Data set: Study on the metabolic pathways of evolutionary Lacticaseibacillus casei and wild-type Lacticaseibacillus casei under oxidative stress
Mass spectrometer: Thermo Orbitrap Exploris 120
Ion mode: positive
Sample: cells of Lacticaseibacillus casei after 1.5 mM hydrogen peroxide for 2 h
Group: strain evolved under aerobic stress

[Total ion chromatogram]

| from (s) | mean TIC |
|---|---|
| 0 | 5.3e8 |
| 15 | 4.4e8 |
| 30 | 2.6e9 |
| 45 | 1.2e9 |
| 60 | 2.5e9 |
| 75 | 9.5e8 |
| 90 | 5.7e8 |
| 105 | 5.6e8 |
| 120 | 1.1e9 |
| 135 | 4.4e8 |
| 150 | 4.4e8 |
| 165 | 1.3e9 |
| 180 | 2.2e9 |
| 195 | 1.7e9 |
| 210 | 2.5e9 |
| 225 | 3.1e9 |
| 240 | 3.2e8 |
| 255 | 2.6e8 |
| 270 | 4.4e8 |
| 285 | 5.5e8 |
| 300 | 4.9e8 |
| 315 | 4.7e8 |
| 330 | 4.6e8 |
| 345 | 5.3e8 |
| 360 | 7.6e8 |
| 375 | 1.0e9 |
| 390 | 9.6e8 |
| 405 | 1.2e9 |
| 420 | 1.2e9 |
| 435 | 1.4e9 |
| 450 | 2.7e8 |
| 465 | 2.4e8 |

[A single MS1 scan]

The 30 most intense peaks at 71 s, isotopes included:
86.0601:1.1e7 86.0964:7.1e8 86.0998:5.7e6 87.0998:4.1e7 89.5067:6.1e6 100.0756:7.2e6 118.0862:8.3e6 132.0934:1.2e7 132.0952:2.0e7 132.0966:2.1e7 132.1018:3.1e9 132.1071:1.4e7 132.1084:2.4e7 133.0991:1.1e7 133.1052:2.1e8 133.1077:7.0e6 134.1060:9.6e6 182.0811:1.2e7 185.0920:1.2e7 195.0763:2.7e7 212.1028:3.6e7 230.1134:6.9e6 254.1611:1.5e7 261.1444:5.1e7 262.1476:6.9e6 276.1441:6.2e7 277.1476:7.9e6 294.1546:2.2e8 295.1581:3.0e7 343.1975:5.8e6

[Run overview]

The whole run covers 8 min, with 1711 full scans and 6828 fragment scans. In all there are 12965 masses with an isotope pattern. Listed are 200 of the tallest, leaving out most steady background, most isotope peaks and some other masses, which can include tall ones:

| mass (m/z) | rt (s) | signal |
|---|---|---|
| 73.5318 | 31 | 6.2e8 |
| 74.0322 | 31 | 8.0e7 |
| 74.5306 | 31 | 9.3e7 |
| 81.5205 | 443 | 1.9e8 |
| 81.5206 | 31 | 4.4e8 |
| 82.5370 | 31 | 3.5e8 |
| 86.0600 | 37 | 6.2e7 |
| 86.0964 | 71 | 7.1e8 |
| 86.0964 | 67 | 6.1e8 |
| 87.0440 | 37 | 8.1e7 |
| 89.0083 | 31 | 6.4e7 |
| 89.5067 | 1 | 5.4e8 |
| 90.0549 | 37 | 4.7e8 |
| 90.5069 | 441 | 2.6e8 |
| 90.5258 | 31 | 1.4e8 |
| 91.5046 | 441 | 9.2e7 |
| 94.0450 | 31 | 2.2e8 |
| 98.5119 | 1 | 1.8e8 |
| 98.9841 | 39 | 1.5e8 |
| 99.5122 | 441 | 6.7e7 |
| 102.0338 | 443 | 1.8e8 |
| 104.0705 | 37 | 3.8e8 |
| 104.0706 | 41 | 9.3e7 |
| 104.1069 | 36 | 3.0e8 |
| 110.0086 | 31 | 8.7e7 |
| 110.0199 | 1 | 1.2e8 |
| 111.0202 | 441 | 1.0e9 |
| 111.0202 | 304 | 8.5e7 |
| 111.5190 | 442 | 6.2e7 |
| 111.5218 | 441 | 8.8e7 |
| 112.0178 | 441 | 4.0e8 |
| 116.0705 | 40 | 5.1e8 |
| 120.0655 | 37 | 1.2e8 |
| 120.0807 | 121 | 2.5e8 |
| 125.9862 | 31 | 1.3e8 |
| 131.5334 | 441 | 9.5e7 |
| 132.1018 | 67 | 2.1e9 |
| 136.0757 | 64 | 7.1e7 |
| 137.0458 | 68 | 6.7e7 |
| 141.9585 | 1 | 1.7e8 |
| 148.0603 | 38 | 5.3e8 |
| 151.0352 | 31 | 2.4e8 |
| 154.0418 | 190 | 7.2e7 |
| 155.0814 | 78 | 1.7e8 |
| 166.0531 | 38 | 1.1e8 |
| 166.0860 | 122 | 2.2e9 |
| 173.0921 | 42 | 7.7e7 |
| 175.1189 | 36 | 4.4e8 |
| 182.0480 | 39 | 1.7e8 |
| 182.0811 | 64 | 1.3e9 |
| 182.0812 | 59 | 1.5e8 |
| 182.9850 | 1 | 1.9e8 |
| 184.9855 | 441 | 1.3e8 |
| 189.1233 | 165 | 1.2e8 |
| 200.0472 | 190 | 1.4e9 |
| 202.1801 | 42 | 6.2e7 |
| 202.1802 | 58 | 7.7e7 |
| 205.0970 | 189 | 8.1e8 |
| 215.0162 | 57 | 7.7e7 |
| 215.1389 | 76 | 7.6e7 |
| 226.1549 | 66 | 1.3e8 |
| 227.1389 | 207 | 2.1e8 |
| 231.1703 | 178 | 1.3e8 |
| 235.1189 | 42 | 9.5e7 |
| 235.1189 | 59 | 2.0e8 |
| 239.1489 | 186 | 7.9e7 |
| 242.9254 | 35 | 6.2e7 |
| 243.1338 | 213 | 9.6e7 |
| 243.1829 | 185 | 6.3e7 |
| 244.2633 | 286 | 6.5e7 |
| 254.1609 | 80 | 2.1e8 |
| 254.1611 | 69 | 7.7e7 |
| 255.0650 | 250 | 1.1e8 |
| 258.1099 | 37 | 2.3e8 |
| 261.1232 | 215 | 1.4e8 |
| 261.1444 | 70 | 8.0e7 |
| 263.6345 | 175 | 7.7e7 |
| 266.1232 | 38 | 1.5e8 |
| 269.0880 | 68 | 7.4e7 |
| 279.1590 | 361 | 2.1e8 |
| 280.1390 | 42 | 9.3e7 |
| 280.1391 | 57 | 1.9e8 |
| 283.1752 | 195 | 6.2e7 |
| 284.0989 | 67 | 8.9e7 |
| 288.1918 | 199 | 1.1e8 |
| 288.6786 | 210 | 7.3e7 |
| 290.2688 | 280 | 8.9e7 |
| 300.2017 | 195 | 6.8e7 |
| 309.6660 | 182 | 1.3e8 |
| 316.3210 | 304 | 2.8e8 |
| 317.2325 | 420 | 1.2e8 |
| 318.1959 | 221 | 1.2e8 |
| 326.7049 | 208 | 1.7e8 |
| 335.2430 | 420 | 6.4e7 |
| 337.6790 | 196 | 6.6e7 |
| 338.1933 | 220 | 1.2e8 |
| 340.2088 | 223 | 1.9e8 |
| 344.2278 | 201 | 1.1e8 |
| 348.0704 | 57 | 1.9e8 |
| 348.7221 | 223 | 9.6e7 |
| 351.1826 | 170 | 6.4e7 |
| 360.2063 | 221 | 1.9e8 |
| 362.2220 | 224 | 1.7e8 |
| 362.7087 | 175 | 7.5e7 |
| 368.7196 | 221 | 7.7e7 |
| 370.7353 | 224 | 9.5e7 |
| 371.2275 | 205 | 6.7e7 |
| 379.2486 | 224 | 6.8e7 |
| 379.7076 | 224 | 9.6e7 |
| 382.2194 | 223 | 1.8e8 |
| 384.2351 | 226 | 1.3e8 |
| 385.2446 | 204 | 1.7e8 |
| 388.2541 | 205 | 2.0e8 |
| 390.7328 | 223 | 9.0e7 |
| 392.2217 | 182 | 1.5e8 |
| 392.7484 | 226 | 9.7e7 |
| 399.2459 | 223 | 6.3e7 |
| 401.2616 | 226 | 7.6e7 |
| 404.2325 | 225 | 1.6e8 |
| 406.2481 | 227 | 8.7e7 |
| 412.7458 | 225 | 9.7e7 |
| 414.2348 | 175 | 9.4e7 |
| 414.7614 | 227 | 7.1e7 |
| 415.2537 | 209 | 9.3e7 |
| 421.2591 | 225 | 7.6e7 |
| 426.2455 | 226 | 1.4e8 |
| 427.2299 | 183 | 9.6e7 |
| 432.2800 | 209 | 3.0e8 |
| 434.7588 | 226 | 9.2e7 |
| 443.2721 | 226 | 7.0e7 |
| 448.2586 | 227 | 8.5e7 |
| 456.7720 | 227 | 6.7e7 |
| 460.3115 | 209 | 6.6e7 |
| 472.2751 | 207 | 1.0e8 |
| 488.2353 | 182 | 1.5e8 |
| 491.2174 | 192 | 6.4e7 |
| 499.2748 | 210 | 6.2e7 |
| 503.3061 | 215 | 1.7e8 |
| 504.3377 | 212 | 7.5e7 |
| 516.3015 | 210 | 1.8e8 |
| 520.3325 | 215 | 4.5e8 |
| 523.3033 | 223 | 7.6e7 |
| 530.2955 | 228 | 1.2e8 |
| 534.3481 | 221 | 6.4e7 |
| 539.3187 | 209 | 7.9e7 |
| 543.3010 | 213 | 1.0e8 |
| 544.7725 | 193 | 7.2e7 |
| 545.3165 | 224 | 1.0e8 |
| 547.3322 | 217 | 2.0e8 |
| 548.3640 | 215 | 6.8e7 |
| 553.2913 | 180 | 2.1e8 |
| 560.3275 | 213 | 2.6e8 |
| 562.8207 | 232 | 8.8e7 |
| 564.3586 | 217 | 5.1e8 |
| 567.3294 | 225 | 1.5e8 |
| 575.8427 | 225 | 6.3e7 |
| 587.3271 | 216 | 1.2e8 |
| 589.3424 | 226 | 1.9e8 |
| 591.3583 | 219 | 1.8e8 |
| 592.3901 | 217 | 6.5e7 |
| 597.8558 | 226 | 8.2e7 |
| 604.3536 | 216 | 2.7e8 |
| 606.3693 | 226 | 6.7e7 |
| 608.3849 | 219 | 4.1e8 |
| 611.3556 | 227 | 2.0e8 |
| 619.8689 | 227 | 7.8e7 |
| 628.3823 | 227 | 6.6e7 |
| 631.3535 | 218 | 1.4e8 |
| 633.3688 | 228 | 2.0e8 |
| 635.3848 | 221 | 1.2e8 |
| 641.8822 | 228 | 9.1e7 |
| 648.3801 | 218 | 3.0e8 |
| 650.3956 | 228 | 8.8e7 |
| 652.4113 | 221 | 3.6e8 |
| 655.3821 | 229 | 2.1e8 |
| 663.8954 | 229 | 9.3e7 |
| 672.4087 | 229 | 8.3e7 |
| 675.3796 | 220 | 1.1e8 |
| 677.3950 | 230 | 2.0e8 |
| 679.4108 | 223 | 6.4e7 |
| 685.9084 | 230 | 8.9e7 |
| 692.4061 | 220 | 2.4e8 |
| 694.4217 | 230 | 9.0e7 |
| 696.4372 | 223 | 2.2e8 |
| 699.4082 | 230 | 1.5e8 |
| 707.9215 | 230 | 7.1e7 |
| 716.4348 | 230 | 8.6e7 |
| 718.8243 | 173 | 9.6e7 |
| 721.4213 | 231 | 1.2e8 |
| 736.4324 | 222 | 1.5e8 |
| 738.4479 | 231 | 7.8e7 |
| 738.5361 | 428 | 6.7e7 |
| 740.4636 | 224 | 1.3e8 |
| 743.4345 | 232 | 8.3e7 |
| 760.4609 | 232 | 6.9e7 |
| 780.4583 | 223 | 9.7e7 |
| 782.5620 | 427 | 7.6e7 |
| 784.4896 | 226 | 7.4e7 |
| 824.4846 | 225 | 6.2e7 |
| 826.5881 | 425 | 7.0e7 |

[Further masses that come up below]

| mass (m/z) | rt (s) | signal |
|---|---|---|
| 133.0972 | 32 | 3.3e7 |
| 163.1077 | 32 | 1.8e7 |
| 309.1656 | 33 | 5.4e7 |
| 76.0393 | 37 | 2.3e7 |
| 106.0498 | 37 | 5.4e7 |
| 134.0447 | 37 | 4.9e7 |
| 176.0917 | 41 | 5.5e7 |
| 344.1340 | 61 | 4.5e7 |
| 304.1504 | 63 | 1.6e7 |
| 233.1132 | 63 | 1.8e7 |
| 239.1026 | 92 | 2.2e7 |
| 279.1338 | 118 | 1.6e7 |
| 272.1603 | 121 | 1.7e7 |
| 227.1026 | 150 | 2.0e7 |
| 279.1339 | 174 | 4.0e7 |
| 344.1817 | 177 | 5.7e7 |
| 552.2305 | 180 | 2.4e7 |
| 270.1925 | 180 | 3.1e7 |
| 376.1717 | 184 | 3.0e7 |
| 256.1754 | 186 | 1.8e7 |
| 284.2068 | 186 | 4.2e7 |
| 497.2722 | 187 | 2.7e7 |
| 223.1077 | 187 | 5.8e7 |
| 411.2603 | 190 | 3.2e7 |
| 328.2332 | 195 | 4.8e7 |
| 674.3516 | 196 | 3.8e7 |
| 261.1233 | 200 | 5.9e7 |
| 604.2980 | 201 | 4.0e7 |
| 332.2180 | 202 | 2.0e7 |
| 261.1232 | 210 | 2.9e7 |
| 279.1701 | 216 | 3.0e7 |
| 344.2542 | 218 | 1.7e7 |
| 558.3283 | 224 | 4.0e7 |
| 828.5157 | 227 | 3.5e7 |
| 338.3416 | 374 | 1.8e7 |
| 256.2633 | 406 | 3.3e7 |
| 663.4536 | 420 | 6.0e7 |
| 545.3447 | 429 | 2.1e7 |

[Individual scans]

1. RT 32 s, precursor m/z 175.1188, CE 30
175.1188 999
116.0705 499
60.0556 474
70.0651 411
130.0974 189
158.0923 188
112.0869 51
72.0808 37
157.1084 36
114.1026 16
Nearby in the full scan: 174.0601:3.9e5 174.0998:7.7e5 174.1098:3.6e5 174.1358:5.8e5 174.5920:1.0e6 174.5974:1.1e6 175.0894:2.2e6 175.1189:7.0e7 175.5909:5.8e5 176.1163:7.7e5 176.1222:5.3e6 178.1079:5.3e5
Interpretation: [M+H]+ of Arginine (C6H14N4O2); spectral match. N=C(N)NCCCC(N)C(=O)O. (Organic acids and derivatives > Carboxylic acids and derivatives).
Fragment ions: 175.1188: C6H15N4O2+ precursor | 158.0923: C6H12N3O2+ | 157.1084: C6H13N4O+ | 130.0974: C5H12N3O+ | 116.0705: C5H10NO2+ | 114.1026: C5H12N3+ | 112.0869: C5H10N3+ | 72.0808: C4H10N+ | 70.0651: C4H8N+

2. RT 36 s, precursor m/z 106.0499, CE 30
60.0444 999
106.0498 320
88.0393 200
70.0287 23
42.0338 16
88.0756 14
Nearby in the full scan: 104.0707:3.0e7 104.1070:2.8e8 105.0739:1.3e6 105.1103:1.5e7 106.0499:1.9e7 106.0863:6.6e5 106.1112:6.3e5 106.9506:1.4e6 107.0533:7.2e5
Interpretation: [M+H]+ of C3H7NO3: SERINE, NC(CO)C(=O)O. Estimated probability 0.92. Class: Carboxylic acids and derivatives.
Candidates for C3H7NO3 [M+H]+, with the chance of each: SERINE, NC(CO)C(=O)O (92%) | none of these (8%)
Fragment ions: 106.0498: C3H8NO3+ precursor | 88.0393: C3H6NO2+ | 60.0444: C2H6NO+

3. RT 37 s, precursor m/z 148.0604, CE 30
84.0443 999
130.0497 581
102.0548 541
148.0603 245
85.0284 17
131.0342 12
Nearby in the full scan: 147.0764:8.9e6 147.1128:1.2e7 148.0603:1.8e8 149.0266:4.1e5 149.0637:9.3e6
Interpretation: [M+H]+ of glutamic acid (C5H9NO4); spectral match. O=C(O)CCC(N)C(=O)O. (Carboxylic acids and derivatives).
Fragment ions: 148.0603: C5H10NO4+ precursor | 131.0342: C5H7O4+ | 130.0497: C5H8NO3+ | 102.0548: C4H8NO2+ | 85.0284: C4H5O2+ | 84.0443: C4H6NO+

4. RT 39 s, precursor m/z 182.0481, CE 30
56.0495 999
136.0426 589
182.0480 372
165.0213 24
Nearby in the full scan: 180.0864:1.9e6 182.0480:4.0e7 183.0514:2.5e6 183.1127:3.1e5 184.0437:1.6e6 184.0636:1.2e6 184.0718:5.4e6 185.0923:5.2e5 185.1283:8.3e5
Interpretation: Likely methionine sulfone, CS(=O)(=O)CCC(N)C(=O)O (C5H11NO4S, [M+H]+). Estimated probability 0.86. Class: Carboxylic acids and derivatives.
Candidates for C5H11NO4S [M+H]+, with the chance of each: methionine sulfone, CS(=O)(=O)CCC(N)C(=O)O (86%) | none of these (14%)
Fragment ions: 182.0480: C5H12NO4S+ precursor | 136.0426: C4H10NO2S+ | 56.0495: C3H6N+

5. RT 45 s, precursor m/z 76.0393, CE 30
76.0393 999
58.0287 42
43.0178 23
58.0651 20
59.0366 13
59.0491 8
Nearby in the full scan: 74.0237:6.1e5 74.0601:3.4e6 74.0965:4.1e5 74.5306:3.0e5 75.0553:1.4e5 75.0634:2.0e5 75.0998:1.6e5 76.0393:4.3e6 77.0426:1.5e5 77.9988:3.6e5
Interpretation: [M+H]+ of C2H5NO2; best candidate, uncertain: Acetohydroxamic acid, CC(=O)NO. Estimated probability 0.54. Class: Carboxylic acids and derivatives.
Candidates for C2H5NO2 [M+H]+, with the chance of each: Acetohydroxamic acid, CC(=O)NO (54%) | Glycine, NCC(=O)O (6%) | none of these (40%)
Fragment ions: 76.0393: C2H6NO2+ precursor | 58.0287: C2H4NO+

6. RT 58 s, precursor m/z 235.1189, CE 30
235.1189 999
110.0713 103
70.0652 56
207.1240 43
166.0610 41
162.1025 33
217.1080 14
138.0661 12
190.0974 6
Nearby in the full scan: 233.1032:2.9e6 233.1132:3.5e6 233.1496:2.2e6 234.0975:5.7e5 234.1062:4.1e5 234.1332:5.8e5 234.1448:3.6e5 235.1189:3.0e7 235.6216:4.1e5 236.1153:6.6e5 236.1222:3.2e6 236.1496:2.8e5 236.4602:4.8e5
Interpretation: Putatively Cyclo(his-pro) (C11H14N4O2, [M+H]+): O=C1NC(Cc2cnc[nH]2)C(=O)N2CCCC12 Isomers are not excluded. Class: Carboxylic acids and derivatives.
Fragment ions: 235.1189: C11H15N4O2+ precursor | 217.1080: C11H13N4O+ | 207.1240: C10H15N4O+ | 190.0974: C10H12N3O+ | 166.0610: C7H8N3O2+ | 162.1025: C9H12N3+ | 138.0661: C6H8N3O+ | 110.0713: C5H8N3+ histidine immonium | 70.0652: C4H8N+ pyrrolinium (proline/pyrrolidine immonium)

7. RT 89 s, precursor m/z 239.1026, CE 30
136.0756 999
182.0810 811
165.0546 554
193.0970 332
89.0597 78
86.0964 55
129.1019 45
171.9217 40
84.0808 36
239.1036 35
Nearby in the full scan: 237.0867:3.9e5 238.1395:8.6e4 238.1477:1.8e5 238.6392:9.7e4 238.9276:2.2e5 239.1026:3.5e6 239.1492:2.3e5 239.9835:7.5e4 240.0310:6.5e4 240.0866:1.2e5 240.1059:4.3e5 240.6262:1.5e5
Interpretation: Putatively Gly-Tyr (C11H14N2O4, [M+H]+): NCC(O)=NC(Cc1ccc(O)cc1)C(=O)O No standard was run, so an isomer is possible. Class: Organic acids and derivatives / Carboxylic acids and derivatives.
Fragment ions: 239.1036: C11H15N2O4+ precursor | 193.0970: C10H13N2O2+ | 182.0810: C9H12NO3+ | 165.0546: C9H9O3+ | 136.0756: C8H10NO+ tyrosine immonium

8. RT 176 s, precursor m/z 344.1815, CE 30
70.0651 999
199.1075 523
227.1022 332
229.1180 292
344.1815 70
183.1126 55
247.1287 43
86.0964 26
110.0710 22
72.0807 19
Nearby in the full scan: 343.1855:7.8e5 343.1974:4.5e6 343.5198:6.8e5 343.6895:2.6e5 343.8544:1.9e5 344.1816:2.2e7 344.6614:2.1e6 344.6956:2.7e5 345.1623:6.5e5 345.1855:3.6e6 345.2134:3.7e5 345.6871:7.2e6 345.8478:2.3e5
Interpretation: Likely Pro-Glu-Val, CC(C)C(NC(=O)C(CCC(=O)O)NC(=O)C1CCCN1)C(=O)O or a close isomer (C15H25N3O6, [M+H]+). Estimated probability 0.77. Class: Carboxylic acids and derivatives.
Fragment ions: 344.1815: C15H26N3O6+ precursor | 247.1287: C10H19N2O5+ | 229.1180: C10H17N2O4+ | 227.1022: C10H15N2O4+ | 199.1075: C9H15N2O3+ | 183.1126: C9H15N2O2+ | 70.0651: C4H8N+

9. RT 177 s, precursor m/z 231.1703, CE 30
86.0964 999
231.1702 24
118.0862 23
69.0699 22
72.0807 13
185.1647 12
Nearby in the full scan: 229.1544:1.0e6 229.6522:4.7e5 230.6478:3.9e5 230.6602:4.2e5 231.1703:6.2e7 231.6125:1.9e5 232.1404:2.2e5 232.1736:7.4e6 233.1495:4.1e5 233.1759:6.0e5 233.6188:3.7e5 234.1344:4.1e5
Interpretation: Tentatively H-Ile-Val-OH, CCC(C)C(N)C(=O)NC(C(=O)O)C(C)C or a related isomer (C11H22N2O3, [M+H]+). Estimated probability 0.52. Class: Carboxylic acids and derivatives.
Fragment ions: 231.1702: C11H23N2O3+ precursor | 86.0964: C5H12N+

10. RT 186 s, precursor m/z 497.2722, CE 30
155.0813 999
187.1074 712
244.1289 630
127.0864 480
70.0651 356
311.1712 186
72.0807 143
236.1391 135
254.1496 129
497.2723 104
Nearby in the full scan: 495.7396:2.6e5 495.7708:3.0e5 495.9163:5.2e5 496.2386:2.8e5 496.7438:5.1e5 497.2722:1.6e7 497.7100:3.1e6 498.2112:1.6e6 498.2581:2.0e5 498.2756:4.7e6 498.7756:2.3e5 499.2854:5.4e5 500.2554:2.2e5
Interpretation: Likely CC(NC(=O)C1CCCN1C(=O)CNC(=O)C(NC(=O)C1CCCN1C(=O)CN)C(C)C)C(=O)O or a close isomer (C22H36N6O7, [M+H]+). Estimated probability 0.75. Class: Polypeptides.
Fragment ions: 497.2723: C22H37N6O7+ precursor | 311.1712: C14H23N4O4+ | 254.1496: C12H20N3O3+ | 244.1289: C10H18N3O4+ | 236.1391: C12H18N3O2+ | 187.1074: C8H15N2O3+ | 155.0813: C7H11N2O2+ | 127.0864: C6H11N2O+ | 72.0807: C4H10N+ | 70.0651: C4H8N+

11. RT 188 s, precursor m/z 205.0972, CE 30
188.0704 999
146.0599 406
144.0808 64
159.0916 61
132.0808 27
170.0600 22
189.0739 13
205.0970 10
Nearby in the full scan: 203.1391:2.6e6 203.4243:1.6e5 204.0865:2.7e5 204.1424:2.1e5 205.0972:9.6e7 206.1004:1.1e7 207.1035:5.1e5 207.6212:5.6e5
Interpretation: Neutral formula C11H12N2O2 ([M+H]+); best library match Tryptophan, SMILES NC(Cc1c[nH]c2ccccc12)C(=O)O. Ambiguous: O=C(O)CNCc1c[nH]c2ccccc12 fits too. Class: Indoles and derivatives.
Fragment ions: 205.0970: C11H13N2O2+ precursor | 188.0704: C11H10NO2+ | 170.0600: C11H8NO+ | 159.0916: C10H11N2+ | 146.0599: C9H8NO+ | 144.0808: C10H10N+ | 132.0808: C9H10N+

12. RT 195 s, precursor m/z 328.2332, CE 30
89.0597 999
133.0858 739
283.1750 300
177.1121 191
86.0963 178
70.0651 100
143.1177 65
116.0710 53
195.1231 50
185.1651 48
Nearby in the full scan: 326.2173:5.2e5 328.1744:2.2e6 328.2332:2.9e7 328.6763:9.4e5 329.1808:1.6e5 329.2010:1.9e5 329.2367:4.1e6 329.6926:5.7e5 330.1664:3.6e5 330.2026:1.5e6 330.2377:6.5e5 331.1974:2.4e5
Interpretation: [M+NH4]+ of C14H30O7; best candidate, uncertain: CCOCCOCCOCCOCCOCCOCCO. Estimated probability 0.60. Class: Organooxygen compounds.
Candidates for C14H30O7 [M+NH4]+, with the chance of each: CCOCCOCCOCCOCCOCCOCCO (60%) | none of these (40%)
Fragment ions: 283.1750: C12H27O7+ | 195.1231: C8H19O5+ | 177.1121: C8H17O4+ | 133.0858: C6H13O3+ | 89.0597: C4H9O2+

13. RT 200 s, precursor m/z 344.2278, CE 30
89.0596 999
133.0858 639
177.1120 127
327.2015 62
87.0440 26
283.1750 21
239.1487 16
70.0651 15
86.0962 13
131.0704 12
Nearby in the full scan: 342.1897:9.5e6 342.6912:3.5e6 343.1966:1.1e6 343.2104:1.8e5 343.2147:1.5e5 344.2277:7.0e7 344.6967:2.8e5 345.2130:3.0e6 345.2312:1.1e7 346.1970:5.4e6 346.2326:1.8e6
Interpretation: [M+NH4]+ of C14H30O8: heptaethylene glycol, OCCOCCOCCOCCOCCOCCOCCO. Estimated probability 0.96. Class: Organooxygen compounds.
Candidates for C14H30O8 [M+NH4]+, with the chance of each: heptaethylene glycol, OCCOCCOCCOCCOCCOCCOCCO (96%) | none of these (4%)
Fragment ions: 327.2015: C14H31O8+ | 177.1120: C8H17O4+ | 133.0858: C6H13O3+ | 89.0596: C4H9O2+

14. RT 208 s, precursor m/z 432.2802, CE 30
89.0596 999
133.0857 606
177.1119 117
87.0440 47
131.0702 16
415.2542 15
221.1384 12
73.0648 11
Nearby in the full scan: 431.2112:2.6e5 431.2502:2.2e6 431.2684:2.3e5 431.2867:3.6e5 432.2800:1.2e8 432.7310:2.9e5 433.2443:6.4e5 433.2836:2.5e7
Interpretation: Likely Nonaethylene glycol, OCCOCCOCCOCCOCCOCCOCCOCCOCCO (C18H38O10, [M+NH4]+). Estimated probability 0.88. Class: Organooxygen compounds.
Candidates for C18H38O10 [M+NH4]+, with the chance of each: Nonaethylene glycol, OCCOCCOCCOCCOCCOCCOCCOCCOCCO (88%) | none of these (12%)
Fragment ions: 177.1119: C8H17O4+ | 133.0857: C6H13O3+ | 89.0596: C4H9O2+ | 87.0440: C4H7O2+

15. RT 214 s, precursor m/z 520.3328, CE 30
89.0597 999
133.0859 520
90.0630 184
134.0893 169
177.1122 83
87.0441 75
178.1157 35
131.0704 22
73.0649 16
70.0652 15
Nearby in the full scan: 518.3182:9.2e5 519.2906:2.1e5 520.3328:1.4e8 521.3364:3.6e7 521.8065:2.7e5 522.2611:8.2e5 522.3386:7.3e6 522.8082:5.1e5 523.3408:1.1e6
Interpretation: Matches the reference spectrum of undecaethylene glycol. Formula C22H46O12, ion [M+NH4]+, structure C(COCCOCCOCCOCCOCCO)OCCOCCOCCOCCOCCO. Class: Organooxygen compounds.
Fragment ions: 177.1122: C8H17O4+ | 133.0859: C6H13O3+ | 131.0704: C6H11O3+ | 89.0597: C4H9O2+ | 87.0441: C4H7O2+ | 73.0649: C4H9O+

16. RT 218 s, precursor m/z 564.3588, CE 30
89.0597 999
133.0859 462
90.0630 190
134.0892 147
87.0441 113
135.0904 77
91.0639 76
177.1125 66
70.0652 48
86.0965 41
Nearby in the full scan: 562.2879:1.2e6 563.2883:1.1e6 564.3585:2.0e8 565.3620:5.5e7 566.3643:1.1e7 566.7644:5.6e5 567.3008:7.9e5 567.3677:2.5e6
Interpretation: Formula C24H50O13, ion [M+NH4]+. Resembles dodecaethylene glycol (OCCOCCOCCOCCOCCOCCOCCOCCOCCOCCOCCOCCO) but not peak for peak; possibly an isomer. (Organooxygen compounds).
Fragment ions: 177.1125: C8H17O4+ | 133.0859: C6H13O3+ | 89.0597: C4H9O2+ | 87.0441: C4H7O2+

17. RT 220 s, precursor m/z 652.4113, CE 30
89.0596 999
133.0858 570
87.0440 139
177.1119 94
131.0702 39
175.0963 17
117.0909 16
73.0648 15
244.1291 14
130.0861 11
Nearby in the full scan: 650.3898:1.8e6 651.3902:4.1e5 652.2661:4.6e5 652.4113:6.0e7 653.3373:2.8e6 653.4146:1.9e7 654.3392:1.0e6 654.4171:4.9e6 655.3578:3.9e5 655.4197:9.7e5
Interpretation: C28H58O15, [M+NH4]+: HO-PEG14-OH or an isomer (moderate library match). OCCOCCOCCOCCOCCOCCOCCOCCOCCOCCOCCOCCOCCOCCO.
Fragment ions: 177.1119: C8H17O4+ | 175.0963: C8H15O4+ | 133.0858: C6H13O3+ | 131.0702: C6H11O3+ | 117.0909: C6H13O2+ | 89.0596: C4H9O2+ | 87.0440: C4H7O2+ | 73.0648: C4H9O+

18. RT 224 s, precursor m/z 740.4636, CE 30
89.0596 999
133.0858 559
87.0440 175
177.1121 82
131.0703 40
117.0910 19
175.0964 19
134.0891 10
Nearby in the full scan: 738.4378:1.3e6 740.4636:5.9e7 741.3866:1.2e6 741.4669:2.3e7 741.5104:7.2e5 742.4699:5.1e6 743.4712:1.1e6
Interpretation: Likely HO-PEG16-OH, OCCOCCOCCOCCOCCOCCOCCOCCOCCOCCOCCOCCOCCOCCOCCOCCO (C32H66O17, [M+NH4]+). Estimated probability 0.84. Class: Organooxygen compounds.
Candidates for C32H66O17 [M+NH4]+, with the chance of each: HO-PEG16-OH, OCCOCCOCCOCCOCCOCCOCCOCCOCCOCCOCCOCCOCCOCCOCCOCCO (84%) | none of these (16%)
Fragment ions: 177.1121: C8H17O4+ | 133.0858: C6H13O3+ | 131.0703: C6H11O3+ | 89.0596: C4H9O2+ | 87.0440: C4H7O2+

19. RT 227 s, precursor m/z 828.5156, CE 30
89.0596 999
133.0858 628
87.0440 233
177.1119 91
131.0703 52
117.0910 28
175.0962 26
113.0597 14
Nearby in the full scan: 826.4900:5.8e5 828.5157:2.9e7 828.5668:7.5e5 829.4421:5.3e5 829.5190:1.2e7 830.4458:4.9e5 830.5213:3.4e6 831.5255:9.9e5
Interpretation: Likely OCCOCCOCCOCCOCCOCCOCCOCCOCCOCCOCCOCCOCCOCCOCCOCCOCCOCCO (C36H74O19, [M+NH4]+). Estimated probability 0.70. Class: Organooxygen compounds.
Candidates for C36H74O19 [M+NH4]+, with the chance of each: OCCOCCOCCOCCOCCOCCOCCOCCOCCOCCOCCOCCOCCOCCOCCOCCOCCOCCO (70%) | none of these (30%)
Fragment ions: 177.1119: C8H17O4+ | 133.0858: C6H13O3+ | 131.0703: C6H11O3+ | 89.0596: C4H9O2+ | 87.0440: C4H7O2+

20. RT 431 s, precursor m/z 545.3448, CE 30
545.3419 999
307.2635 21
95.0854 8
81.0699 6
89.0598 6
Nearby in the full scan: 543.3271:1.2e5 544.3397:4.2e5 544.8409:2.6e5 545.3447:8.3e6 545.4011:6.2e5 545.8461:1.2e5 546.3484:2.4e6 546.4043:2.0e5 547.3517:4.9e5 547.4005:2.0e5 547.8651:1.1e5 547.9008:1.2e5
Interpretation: [M+Na]+ of C30H50O7; best candidate, uncertain: CC(C)C1=CC2=CCC3C(C)(C(=O)OCCOCCOCCOCCOCCO)CCCC3(C)C2CC1. This ion alone may not settle the call. Estimated probability 0.64.
Fragment ions: 545.3419: C30H50NaO7+ precursor | 307.2635: C20H35O2+ | 95.0854: C7H11+ | 81.0699: C6H9+

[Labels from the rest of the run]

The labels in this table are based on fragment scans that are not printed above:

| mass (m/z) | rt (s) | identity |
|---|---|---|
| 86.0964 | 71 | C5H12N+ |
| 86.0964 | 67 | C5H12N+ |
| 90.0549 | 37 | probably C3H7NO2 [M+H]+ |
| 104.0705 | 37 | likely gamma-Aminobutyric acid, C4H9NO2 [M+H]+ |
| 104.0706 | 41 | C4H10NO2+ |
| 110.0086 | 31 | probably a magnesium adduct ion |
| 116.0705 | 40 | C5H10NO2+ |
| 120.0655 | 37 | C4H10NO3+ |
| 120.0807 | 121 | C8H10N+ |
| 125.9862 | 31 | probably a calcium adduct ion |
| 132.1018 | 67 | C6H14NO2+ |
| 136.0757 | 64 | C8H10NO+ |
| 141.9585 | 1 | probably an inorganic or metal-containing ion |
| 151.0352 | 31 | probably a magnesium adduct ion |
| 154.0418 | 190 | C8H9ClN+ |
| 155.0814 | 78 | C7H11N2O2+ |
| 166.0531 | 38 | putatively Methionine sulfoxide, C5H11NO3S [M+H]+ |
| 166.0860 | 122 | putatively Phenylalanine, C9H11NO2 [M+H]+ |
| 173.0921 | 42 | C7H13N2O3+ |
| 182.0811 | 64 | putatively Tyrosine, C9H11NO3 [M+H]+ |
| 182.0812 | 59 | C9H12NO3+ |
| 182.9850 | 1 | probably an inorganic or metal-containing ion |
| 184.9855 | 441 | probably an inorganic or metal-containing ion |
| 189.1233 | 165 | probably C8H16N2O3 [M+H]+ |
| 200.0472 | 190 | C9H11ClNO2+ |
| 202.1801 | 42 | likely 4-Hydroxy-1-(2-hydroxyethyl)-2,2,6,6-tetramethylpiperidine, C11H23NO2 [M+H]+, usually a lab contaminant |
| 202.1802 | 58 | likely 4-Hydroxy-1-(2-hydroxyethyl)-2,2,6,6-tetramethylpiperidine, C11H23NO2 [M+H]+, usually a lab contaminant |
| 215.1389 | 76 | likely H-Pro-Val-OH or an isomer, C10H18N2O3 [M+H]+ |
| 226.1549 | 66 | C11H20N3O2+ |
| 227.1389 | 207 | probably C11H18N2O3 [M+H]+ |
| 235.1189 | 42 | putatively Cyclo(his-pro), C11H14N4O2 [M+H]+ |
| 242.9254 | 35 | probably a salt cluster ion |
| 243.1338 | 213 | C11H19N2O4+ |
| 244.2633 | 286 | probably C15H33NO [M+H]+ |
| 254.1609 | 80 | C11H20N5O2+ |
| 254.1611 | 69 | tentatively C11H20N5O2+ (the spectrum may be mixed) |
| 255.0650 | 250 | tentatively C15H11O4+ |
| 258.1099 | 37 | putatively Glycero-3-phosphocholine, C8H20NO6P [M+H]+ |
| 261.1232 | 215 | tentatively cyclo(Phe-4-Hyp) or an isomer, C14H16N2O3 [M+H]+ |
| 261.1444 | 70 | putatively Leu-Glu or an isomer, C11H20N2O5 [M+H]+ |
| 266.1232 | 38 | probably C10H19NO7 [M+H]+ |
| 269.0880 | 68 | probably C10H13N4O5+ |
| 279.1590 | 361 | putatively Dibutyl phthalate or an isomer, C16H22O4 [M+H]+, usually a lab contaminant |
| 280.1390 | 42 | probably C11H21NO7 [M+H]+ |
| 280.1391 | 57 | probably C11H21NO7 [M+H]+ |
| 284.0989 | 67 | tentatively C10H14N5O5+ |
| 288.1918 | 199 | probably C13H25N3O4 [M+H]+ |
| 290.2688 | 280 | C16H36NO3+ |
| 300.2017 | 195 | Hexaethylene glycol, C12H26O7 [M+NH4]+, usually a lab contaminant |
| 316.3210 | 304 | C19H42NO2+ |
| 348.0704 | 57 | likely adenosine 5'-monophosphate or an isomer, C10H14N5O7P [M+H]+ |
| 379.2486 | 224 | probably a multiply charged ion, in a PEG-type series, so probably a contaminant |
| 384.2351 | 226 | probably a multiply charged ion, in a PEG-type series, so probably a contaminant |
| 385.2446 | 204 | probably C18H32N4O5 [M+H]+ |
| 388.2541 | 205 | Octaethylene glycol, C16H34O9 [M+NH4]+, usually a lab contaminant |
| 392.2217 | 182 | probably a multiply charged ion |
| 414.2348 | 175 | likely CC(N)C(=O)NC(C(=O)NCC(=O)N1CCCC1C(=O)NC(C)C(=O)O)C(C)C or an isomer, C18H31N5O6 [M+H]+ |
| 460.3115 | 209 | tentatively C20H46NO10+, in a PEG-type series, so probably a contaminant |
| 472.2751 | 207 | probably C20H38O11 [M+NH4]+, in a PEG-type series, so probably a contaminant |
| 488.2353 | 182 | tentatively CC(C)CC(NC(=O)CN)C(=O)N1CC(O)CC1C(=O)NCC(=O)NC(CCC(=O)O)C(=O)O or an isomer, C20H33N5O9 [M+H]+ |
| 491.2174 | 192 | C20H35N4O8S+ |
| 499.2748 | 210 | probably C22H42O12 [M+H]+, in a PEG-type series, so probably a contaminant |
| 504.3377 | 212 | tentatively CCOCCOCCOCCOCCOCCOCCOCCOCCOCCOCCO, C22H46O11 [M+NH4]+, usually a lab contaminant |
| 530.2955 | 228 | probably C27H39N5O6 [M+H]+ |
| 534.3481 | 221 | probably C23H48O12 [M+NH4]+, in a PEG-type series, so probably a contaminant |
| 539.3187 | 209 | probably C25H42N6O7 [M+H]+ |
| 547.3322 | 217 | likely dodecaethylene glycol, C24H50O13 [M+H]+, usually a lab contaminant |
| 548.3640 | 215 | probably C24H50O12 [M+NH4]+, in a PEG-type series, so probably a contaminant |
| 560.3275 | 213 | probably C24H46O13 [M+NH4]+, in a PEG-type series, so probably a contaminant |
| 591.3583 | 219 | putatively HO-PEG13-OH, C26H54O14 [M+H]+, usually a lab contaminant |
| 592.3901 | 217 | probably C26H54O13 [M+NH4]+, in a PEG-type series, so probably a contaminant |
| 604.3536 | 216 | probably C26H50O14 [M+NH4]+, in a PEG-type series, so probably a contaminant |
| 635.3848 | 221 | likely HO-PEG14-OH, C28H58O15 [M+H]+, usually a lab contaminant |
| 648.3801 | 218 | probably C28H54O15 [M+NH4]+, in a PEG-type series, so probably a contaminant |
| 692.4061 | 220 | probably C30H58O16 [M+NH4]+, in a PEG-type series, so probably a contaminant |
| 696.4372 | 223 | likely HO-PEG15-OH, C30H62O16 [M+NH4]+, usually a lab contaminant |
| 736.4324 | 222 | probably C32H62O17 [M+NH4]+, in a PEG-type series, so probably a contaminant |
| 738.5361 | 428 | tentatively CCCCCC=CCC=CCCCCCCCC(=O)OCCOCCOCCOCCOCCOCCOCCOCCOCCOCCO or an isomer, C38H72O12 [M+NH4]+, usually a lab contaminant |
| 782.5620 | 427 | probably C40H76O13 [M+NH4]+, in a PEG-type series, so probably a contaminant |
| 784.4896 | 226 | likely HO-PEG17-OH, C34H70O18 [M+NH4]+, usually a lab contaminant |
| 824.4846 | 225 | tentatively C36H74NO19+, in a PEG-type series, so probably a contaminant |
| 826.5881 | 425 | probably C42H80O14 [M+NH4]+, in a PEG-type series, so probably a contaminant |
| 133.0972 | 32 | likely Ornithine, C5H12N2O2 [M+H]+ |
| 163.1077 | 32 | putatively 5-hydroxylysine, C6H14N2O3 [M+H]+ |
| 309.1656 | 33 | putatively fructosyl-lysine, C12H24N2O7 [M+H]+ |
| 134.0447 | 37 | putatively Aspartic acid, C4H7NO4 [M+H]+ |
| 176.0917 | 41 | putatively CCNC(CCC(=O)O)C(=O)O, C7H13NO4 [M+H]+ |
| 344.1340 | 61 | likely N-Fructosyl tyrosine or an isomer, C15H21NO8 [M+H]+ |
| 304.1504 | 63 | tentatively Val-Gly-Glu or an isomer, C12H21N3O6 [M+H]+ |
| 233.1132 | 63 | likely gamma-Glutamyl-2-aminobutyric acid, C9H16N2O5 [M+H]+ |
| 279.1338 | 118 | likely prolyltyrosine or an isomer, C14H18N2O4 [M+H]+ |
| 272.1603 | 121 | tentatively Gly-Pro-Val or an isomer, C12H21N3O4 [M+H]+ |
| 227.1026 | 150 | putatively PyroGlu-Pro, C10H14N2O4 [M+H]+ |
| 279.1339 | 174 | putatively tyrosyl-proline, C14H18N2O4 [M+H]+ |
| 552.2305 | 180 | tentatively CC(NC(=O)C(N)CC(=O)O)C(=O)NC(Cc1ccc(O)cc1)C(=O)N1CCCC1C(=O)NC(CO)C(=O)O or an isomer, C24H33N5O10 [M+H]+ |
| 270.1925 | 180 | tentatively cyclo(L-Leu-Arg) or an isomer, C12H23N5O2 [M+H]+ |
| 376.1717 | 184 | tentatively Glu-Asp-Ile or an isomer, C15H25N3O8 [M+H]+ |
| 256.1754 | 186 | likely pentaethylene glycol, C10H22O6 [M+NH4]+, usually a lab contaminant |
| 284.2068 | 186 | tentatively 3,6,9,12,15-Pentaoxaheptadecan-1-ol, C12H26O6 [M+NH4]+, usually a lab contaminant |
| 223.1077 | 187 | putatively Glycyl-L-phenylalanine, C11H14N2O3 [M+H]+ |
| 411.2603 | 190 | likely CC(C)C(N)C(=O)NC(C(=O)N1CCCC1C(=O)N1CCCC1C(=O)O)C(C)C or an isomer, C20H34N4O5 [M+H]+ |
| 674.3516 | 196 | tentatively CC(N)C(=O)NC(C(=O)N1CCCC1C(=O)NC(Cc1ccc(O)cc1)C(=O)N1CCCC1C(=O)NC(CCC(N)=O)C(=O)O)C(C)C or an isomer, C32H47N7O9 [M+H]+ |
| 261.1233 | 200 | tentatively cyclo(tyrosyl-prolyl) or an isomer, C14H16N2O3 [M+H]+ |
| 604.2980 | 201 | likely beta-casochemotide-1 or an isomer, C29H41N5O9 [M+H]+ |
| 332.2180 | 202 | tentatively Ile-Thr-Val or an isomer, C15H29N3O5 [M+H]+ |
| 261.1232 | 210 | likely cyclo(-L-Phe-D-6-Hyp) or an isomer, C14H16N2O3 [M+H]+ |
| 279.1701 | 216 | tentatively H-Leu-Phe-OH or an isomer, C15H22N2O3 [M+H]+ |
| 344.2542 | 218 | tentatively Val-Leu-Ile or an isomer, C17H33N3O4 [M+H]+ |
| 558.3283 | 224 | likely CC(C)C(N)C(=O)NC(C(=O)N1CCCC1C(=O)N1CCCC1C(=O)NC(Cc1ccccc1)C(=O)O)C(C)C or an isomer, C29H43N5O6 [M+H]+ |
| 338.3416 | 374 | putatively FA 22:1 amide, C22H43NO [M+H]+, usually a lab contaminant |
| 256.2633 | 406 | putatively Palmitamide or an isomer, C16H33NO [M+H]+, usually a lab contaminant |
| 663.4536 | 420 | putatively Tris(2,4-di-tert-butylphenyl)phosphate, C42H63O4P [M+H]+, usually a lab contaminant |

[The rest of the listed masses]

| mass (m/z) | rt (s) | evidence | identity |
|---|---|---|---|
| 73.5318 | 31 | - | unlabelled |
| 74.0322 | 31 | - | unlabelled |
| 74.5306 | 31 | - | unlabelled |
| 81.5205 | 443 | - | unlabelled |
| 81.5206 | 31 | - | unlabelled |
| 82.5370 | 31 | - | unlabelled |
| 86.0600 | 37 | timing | probably [M+H-H2O]+ of the molecule that gives 104.0705 (likely gamma-Aminobutyric acid) |
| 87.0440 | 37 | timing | probably [M+H-NH3]+ of the molecule that gives 104.0705 (likely gamma-Aminobutyric acid) |
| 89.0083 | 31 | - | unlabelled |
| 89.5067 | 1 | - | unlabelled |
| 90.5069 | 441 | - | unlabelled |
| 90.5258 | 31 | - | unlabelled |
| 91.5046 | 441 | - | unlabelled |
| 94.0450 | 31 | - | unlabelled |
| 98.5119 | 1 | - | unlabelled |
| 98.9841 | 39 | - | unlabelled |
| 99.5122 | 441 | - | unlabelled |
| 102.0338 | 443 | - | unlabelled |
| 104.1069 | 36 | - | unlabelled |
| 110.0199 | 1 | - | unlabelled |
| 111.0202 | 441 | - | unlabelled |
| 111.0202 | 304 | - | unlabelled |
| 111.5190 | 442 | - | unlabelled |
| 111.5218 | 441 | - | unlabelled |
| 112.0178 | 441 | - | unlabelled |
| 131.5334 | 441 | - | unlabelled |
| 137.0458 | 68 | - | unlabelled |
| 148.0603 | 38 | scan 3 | putatively glutamic acid, C5H9NO4 [M+H]+ |
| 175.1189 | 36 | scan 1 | putatively Arginine, C6H14N4O2 [M+H]+ |
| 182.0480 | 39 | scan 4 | likely methionine sulfone, C5H11NO4S [M+H]+ |
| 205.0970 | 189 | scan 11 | putatively Tryptophan or an isomer, C11H12N2O2 [M+H]+ |
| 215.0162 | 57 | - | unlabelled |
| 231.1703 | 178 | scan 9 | tentatively H-Ile-Val-OH or an isomer, C11H22N2O3 [M+H]+ |
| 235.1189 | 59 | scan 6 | putatively Cyclo(his-pro), C11H14N4O2 [M+H]+ |
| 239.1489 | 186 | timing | probably [M+H]+ of the molecule that gives 256.1754 (likely pentaethylene glycol), usually a lab contaminant |
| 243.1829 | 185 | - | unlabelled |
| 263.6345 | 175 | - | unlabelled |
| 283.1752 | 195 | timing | probably [M+H]+ of the molecule that gives 300.2017 (Hexaethylene glycol), usually a lab contaminant |
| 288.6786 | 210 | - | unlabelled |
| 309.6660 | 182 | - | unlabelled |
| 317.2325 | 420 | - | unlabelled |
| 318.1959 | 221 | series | likely an ethoxylated polymer, in a series 44.026 Da apart in neutral mass |
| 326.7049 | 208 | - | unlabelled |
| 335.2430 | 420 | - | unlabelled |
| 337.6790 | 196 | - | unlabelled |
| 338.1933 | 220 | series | likely an ethoxylated polymer, in a series 44.026 Da apart in neutral mass |
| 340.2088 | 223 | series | likely an ethoxylated polymer, in a series 44.026 Da apart in neutral mass |
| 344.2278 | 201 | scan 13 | heptaethylene glycol, C14H30O8 [M+NH4]+, usually a lab contaminant |
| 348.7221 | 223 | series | likely an ethoxylated polymer, in a series 44.026 Da apart in neutral mass |
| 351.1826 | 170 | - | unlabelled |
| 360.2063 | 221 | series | likely an ethoxylated polymer, in a series 44.026 Da apart in neutral mass |
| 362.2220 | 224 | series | likely an ethoxylated polymer, in a series 44.026 Da apart in neutral mass |
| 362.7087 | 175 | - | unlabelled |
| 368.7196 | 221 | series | likely an ethoxylated polymer, in a series 44.026 Da apart in neutral mass |
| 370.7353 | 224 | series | likely an ethoxylated polymer, in a series 44.026 Da apart in neutral mass |
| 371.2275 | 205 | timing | probably [M+H]+ of the molecule that gives 388.2541 (Octaethylene glycol), usually a lab contaminant |
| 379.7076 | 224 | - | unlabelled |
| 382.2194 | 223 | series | likely an ethoxylated polymer, in a series 44.026 Da apart in neutral mass |
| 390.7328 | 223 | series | likely an ethoxylated polymer, in a series 44.026 Da apart in neutral mass |
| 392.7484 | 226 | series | likely an ethoxylated polymer, in a series 44.026 Da apart in neutral mass |
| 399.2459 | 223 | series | likely an ethoxylated polymer, in a series 44.026 Da apart in neutral mass |
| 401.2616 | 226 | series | likely an ethoxylated polymer, in a series 44.026 Da apart in neutral mass |
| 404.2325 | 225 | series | likely an ethoxylated polymer, in a series 44.026 Da apart in neutral mass |
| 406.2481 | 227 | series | likely an ethoxylated polymer, in a series 44.026 Da apart in neutral mass |
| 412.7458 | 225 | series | likely an ethoxylated polymer, in a series 44.026 Da apart in neutral mass |
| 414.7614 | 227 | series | likely an ethoxylated polymer, in a series 44.026 Da apart in neutral mass |
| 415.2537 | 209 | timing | probably [M+H]+ of the molecule that gives 432.2800 (likely Nonaethylene glycol), usually a lab contaminant |
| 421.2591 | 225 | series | likely an ethoxylated polymer, in a series 44.026 Da apart in neutral mass |
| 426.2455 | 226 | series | likely an ethoxylated polymer, in a series 44.026 Da apart in neutral mass |
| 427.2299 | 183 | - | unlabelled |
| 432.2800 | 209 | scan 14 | likely Nonaethylene glycol, C18H38O10 [M+NH4]+, usually a lab contaminant |
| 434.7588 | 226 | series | likely an ethoxylated polymer, in a series 44.026 Da apart in neutral mass |
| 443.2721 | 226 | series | likely an ethoxylated polymer, in a series 44.026 Da apart in neutral mass |
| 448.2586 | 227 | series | likely an ethoxylated polymer, in a series 44.026 Da apart in neutral mass |
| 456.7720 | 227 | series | likely an ethoxylated polymer, in a series 44.026 Da apart in neutral mass |
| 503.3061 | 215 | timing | probably [M+H]+ of the molecule that gives 520.3325 (putatively undecaethylene glycol), usually a lab contaminant |
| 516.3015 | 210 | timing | probably [M+NH4]+ of the molecule that gives 499.2748 (C22H42O12), in a PEG-type series, so probably a contaminant |
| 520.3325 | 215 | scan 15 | putatively undecaethylene glycol, C22H46O12 [M+NH4]+, usually a lab contaminant |
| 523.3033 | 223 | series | likely an ethoxylated polymer, in a series 44.026 Da apart in neutral mass |
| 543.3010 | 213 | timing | probably [M+H]+ of the molecule that gives 560.3275 (C24H46O13), in a PEG-type series, so probably a contaminant |
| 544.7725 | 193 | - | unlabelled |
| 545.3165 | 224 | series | likely an ethoxylated polymer, in a series 44.026 Da apart in neutral mass |
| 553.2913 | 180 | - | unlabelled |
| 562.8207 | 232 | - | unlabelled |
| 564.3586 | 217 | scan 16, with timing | probably [M+NH4]+ of the molecule that gives 547.3322 (likely dodecaethylene glycol), usually a lab contaminant |
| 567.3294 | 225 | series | likely an ethoxylated polymer, in a series 44.026 Da apart in neutral mass |
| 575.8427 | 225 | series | likely an ethoxylated polymer, in a series 44.026 Da apart in neutral mass |
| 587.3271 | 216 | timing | probably [M+H]+ of the molecule that gives 604.3536 (C26H50O14), in a PEG-type series, so probably a contaminant |
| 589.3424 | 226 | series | likely an ethoxylated polymer, in a series 44.026 Da apart in neutral mass |
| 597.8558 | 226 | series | likely an ethoxylated polymer, in a series 44.026 Da apart in neutral mass |
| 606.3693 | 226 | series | likely an ethoxylated polymer, in a series 44.026 Da apart in neutral mass |
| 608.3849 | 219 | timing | probably [M+NH4]+ of the molecule that gives 591.3583 (putatively HO-PEG13-OH), usually a lab contaminant |
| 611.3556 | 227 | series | likely an ethoxylated polymer, in a series 44.026 Da apart in neutral mass |
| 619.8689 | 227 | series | likely an ethoxylated polymer, in a series 44.026 Da apart in neutral mass |
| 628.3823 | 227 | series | likely an ethoxylated polymer, in a series 44.026 Da apart in neutral mass |
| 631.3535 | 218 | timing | probably [M+H]+ of the molecule that gives 648.3801 (C28H54O15), in a PEG-type series, so probably a contaminant |
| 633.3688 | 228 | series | likely an ethoxylated polymer, in a series 44.026 Da apart in neutral mass |
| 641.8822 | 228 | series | likely an ethoxylated polymer, in a series 44.026 Da apart in neutral mass |
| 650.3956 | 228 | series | likely an ethoxylated polymer, in a series 44.026 Da apart in neutral mass |
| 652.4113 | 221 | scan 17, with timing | probably [M+NH4]+ of the molecule that gives 635.3848 (likely HO-PEG14-OH), usually a lab contaminant |
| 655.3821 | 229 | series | likely an ethoxylated polymer, in a series 44.026 Da apart in neutral mass |
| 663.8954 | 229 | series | likely an ethoxylated polymer, in a series 44.026 Da apart in neutral mass |
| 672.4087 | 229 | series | likely an ethoxylated polymer, in a series 44.026 Da apart in neutral mass |
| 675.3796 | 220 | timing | probably [M+H]+ of the molecule that gives 692.4061 (C30H58O16), in a PEG-type series, so probably a contaminant |
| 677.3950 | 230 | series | likely an ethoxylated polymer, in a series 44.026 Da apart in neutral mass |
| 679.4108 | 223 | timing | probably [M+H]+ of the molecule that gives 696.4372 (likely HO-PEG15-OH), usually a lab contaminant |
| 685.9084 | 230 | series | likely an ethoxylated polymer, in a series 44.026 Da apart in neutral mass |
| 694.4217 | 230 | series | likely an ethoxylated polymer, in a series 44.026 Da apart in neutral mass |
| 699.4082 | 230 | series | likely an ethoxylated polymer, in a series 44.026 Da apart in neutral mass |
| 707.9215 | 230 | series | likely an ethoxylated polymer, in a series 44.026 Da apart in neutral mass |
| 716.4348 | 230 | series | likely an ethoxylated polymer, in a series 44.026 Da apart in neutral mass |
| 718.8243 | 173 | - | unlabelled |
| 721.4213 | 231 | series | likely an ethoxylated polymer, in a series 44.026 Da apart in neutral mass |
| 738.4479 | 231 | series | likely an ethoxylated polymer, in a series 44.026 Da apart in neutral mass |
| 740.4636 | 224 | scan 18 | likely HO-PEG16-OH, C32H66O17 [M+NH4]+, usually a lab contaminant |
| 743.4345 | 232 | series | likely an ethoxylated polymer, in a series 44.026 Da apart in neutral mass |
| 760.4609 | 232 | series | likely an ethoxylated polymer, in a series 44.026 Da apart in neutral mass |
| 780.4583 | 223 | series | likely an ethoxylated polymer, in a series 44.026 Da apart in neutral mass |
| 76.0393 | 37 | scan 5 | tentatively Acetohydroxamic acid, C2H5NO2 [M+H]+ |
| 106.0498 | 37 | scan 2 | SERINE, C3H7NO3 [M+H]+ |
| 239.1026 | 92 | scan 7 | putatively Gly-Tyr, C11H14N2O4 [M+H]+ |
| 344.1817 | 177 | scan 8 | likely Pro-Glu-Val or an isomer, C15H25N3O6 [M+H]+ |
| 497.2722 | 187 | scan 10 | likely CC(NC(=O)C1CCCN1C(=O)CNC(=O)C(NC(=O)C1CCCN1C(=O)CN)C(C)C)C(=O)O or an isomer, C22H36N6O7 [M+H]+ |
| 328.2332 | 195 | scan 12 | tentatively CCOCCOCCOCCOCCOCCOCCO, C14H30O7 [M+NH4]+, usually a lab contaminant |
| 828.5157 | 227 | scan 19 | likely OCCOCCOCCOCCOCCOCCOCCOCCOCCOCCOCCOCCOCCOCCOCCOCCOCCOCCO, C36H74O19 [M+NH4]+, usually a lab contaminant |
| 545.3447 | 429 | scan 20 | tentatively CC(C)C1=CC2=CCC3C(C)(C(=O)OCCOCCOCCOCCOCCO)CCCC3(C)C2CC1, C30H50O7 [M+Na]+, usually a lab contaminant |

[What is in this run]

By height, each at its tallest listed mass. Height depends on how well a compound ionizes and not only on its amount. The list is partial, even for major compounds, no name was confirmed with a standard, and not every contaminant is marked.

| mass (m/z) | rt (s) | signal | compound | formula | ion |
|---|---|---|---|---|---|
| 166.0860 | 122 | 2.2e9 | putatively Phenylalanine | C9H11NO2 | [M+H]+ |
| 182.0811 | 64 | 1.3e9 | putatively Tyrosine | C9H11NO3 | [M+H]+ |
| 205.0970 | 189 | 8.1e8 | putatively Tryptophan or an isomer | C11H12N2O2 | [M+H]+ |
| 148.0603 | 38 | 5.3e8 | putatively glutamic acid | C5H9NO4 | [M+H]+ |
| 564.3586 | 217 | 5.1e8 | likely dodecaethylene glycol, usually a lab contaminant | C24H50O13 | probably [M+NH4]+ |
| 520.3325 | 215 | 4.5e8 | putatively undecaethylene glycol, usually a lab contaminant | C22H46O12 | [M+NH4]+ |
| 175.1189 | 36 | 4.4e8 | putatively Arginine | C6H14N4O2 | [M+H]+ |
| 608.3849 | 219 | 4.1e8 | putatively HO-PEG13-OH, usually a lab contaminant | C26H54O14 | probably [M+NH4]+ |
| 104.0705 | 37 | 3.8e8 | likely gamma-Aminobutyric acid | C4H9NO2 | [M+H]+ |
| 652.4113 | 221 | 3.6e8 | likely HO-PEG14-OH, usually a lab contaminant | C28H58O15 | probably [M+NH4]+ |
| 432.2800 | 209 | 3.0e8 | likely Nonaethylene glycol, usually a lab contaminant | C18H38O10 | [M+NH4]+ |
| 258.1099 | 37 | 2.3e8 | putatively Glycero-3-phosphocholine | C8H20NO6P | [M+H]+ |
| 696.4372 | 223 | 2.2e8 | likely HO-PEG15-OH, usually a lab contaminant | C30H62O16 | [M+NH4]+ |
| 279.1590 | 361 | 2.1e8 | putatively Dibutyl phthalate or an isomer, usually a lab contaminant | C16H22O4 | [M+H]+ |
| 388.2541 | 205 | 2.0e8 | Octaethylene glycol, usually a lab contaminant | C16H34O9 | [M+NH4]+ |
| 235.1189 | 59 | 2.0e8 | putatively Cyclo(his-pro) | C11H14N4O2 | [M+H]+ |
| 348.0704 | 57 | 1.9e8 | likely adenosine 5'-monophosphate or an isomer | C10H14N5O7P | [M+H]+ |
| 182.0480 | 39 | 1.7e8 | likely methionine sulfone | C5H11NO4S | [M+H]+ |
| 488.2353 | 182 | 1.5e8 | tentatively CC(C)CC(NC(=O)CN)C(=O)N1CC(O)CC1C(=O)NCC(=O)NC(CCC(=O)O)C(=O)O or an isomer | C20H33N5O9 | [M+H]+ |
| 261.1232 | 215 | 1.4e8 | tentatively cyclo(Phe-4-Hyp) or an isomer | C14H16N2O3 | [M+H]+ |
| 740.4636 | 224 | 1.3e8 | likely HO-PEG16-OH, usually a lab contaminant | C32H66O17 | [M+NH4]+ |
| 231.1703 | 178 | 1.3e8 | tentatively H-Ile-Val-OH or an isomer | C11H22N2O3 | [M+H]+ |
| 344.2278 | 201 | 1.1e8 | heptaethylene glycol, usually a lab contaminant | C14H30O8 | [M+NH4]+ |
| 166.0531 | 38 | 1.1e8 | putatively Methionine sulfoxide | C5H11NO3S | [M+H]+ |
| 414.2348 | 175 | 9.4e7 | likely CC(N)C(=O)NC(C(=O)NCC(=O)N1CCCC1C(=O)NC(C)C(=O)O)C(C)C or an isomer | C18H31N5O6 | [M+H]+ |
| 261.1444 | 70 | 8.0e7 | putatively Leu-Glu or an isomer | C11H20N2O5 | [M+H]+ |
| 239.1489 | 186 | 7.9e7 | likely pentaethylene glycol, usually a lab contaminant | C10H22O6 | probably [M+H]+ |
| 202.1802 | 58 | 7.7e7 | likely 4-Hydroxy-1-(2-hydroxyethyl)-2,2,6,6-tetramethylpiperidine, usually a lab contaminant | C11H23NO2 | [M+H]+ |
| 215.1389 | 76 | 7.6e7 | likely H-Pro-Val-OH or an isomer | C10H18N2O3 | [M+H]+ |
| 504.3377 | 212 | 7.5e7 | tentatively CCOCCOCCOCCOCCOCCOCCOCCOCCOCCOCCO, usually a lab contaminant | C22H46O11 | [M+NH4]+ |
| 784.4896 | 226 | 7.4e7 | likely HO-PEG17-OH, usually a lab contaminant | C34H70O18 | [M+NH4]+ |
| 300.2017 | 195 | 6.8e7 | Hexaethylene glycol, usually a lab contaminant | C12H26O7 | [M+NH4]+ |
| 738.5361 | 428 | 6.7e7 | tentatively CCCCCC=CCC=CCCCCCCCC(=O)OCCOCCOCCOCCOCCOCCOCCOCCOCCOCCO or an isomer, usually a lab contaminant | C38H72O12 | [M+NH4]+ |
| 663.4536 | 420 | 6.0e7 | putatively Tris(2,4-di-tert-butylphenyl)phosphate, usually a lab contaminant | C42H63O4P | [M+H]+ |
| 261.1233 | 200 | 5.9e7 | tentatively cyclo(tyrosyl-prolyl) or an isomer | C14H16N2O3 | [M+H]+ |
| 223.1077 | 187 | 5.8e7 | putatively Glycyl-L-phenylalanine | C11H14N2O3 | [M+H]+ |
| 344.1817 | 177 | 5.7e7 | likely Pro-Glu-Val or an isomer | C15H25N3O6 | [M+H]+ |
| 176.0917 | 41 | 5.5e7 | putatively CCNC(CCC(=O)O)C(=O)O | C7H13NO4 | [M+H]+ |
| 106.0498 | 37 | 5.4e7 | SERINE | C3H7NO3 | [M+H]+ |
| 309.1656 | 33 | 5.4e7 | putatively fructosyl-lysine | C12H24N2O7 | [M+H]+ |
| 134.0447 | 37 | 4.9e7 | putatively Aspartic acid | C4H7NO4 | [M+H]+ |
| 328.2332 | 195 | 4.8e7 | tentatively CCOCCOCCOCCOCCOCCOCCO, usually a lab contaminant | C14H30O7 | [M+NH4]+ |
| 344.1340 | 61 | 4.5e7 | likely N-Fructosyl tyrosine or an isomer | C15H21NO8 | [M+H]+ |
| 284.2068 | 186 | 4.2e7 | tentatively 3,6,9,12,15-Pentaoxaheptadecan-1-ol, usually a lab contaminant | C12H26O6 | [M+NH4]+ |
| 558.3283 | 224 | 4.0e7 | likely CC(C)C(N)C(=O)NC(C(=O)N1CCCC1C(=O)N1CCCC1C(=O)NC(Cc1ccccc1)C(=O)O)C(C)C or an isomer | C29H43N5O6 | [M+H]+ |
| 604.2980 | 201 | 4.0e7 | likely beta-casochemotide-1 or an isomer | C29H41N5O9 | [M+H]+ |
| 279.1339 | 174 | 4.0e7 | putatively tyrosyl-proline | C14H18N2O4 | [M+H]+ |
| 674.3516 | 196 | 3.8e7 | tentatively CC(N)C(=O)NC(C(=O)N1CCCC1C(=O)NC(Cc1ccc(O)cc1)C(=O)N1CCCC1C(=O)NC(CCC(N)=O)C(=O)O)C(C)C or an isomer | C32H47N7O9 | [M+H]+ |
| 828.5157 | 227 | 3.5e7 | likely OCCOCCOCCOCCOCCOCCOCCOCCOCCOCCOCCOCCOCCOCCOCCOCCOCCOCCO, usually a lab contaminant | C36H74O19 | [M+NH4]+ |
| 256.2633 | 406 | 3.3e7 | putatively Palmitamide or an isomer, usually a lab contaminant | C16H33NO | [M+H]+ |
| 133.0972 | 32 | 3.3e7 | likely Ornithine | C5H12N2O2 | [M+H]+ |
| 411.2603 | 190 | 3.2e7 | likely CC(C)C(N)C(=O)NC(C(=O)N1CCCC1C(=O)N1CCCC1C(=O)O)C(C)C or an isomer | C20H34N4O5 | [M+H]+ |
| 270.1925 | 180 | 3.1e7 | tentatively cyclo(L-Leu-Arg) or an isomer | C12H23N5O2 | [M+H]+ |
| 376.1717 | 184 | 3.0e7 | tentatively Glu-Asp-Ile or an isomer | C15H25N3O8 | [M+H]+ |
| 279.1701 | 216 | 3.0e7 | tentatively H-Leu-Phe-OH or an isomer | C15H22N2O3 | [M+H]+ |
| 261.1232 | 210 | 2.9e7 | likely cyclo(-L-Phe-D-6-Hyp) or an isomer | C14H16N2O3 | [M+H]+ |
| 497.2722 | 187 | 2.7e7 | likely CC(NC(=O)C1CCCN1C(=O)CNC(=O)C(NC(=O)C1CCCN1C(=O)CN)C(C)C)C(=O)O or an isomer | C22H36N6O7 | [M+H]+ |
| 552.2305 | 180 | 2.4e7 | tentatively CC(NC(=O)C(N)CC(=O)O)C(=O)NC(Cc1ccc(O)cc1)C(=O)N1CCCC1C(=O)NC(CO)C(=O)O or an isomer | C24H33N5O10 | [M+H]+ |
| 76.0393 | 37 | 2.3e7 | tentatively Acetohydroxamic acid | C2H5NO2 | [M+H]+ |
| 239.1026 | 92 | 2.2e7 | putatively Gly-Tyr | C11H14N2O4 | [M+H]+ |
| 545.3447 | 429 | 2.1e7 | tentatively CC(C)C1=CC2=CCC3C(C)(C(=O)OCCOCCOCCOCCOCCO)CCCC3(C)C2CC1, usually a lab contaminant | C30H50O7 | [M+Na]+ |
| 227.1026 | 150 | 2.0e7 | putatively PyroGlu-Pro | C10H14N2O4 | [M+H]+ |
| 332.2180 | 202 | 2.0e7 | tentatively Ile-Thr-Val or an isomer | C15H29N3O5 | [M+H]+ |
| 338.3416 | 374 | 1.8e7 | putatively FA 22:1 amide, usually a lab contaminant | C22H43NO | [M+H]+ |
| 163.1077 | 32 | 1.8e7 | putatively 5-hydroxylysine | C6H14N2O3 | [M+H]+ |
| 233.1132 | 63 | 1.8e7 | likely gamma-Glutamyl-2-aminobutyric acid | C9H16N2O5 | [M+H]+ |
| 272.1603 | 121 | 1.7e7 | tentatively Gly-Pro-Val or an isomer | C12H21N3O4 | [M+H]+ |
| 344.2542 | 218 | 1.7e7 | tentatively Val-Leu-Ile or an isomer | C17H33N3O4 | [M+H]+ |
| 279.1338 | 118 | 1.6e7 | likely prolyltyrosine or an isomer | C14H18N2O4 | [M+H]+ |
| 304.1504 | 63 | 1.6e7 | tentatively Val-Gly-Glu or an isomer | C12H21N3O6 | [M+H]+ |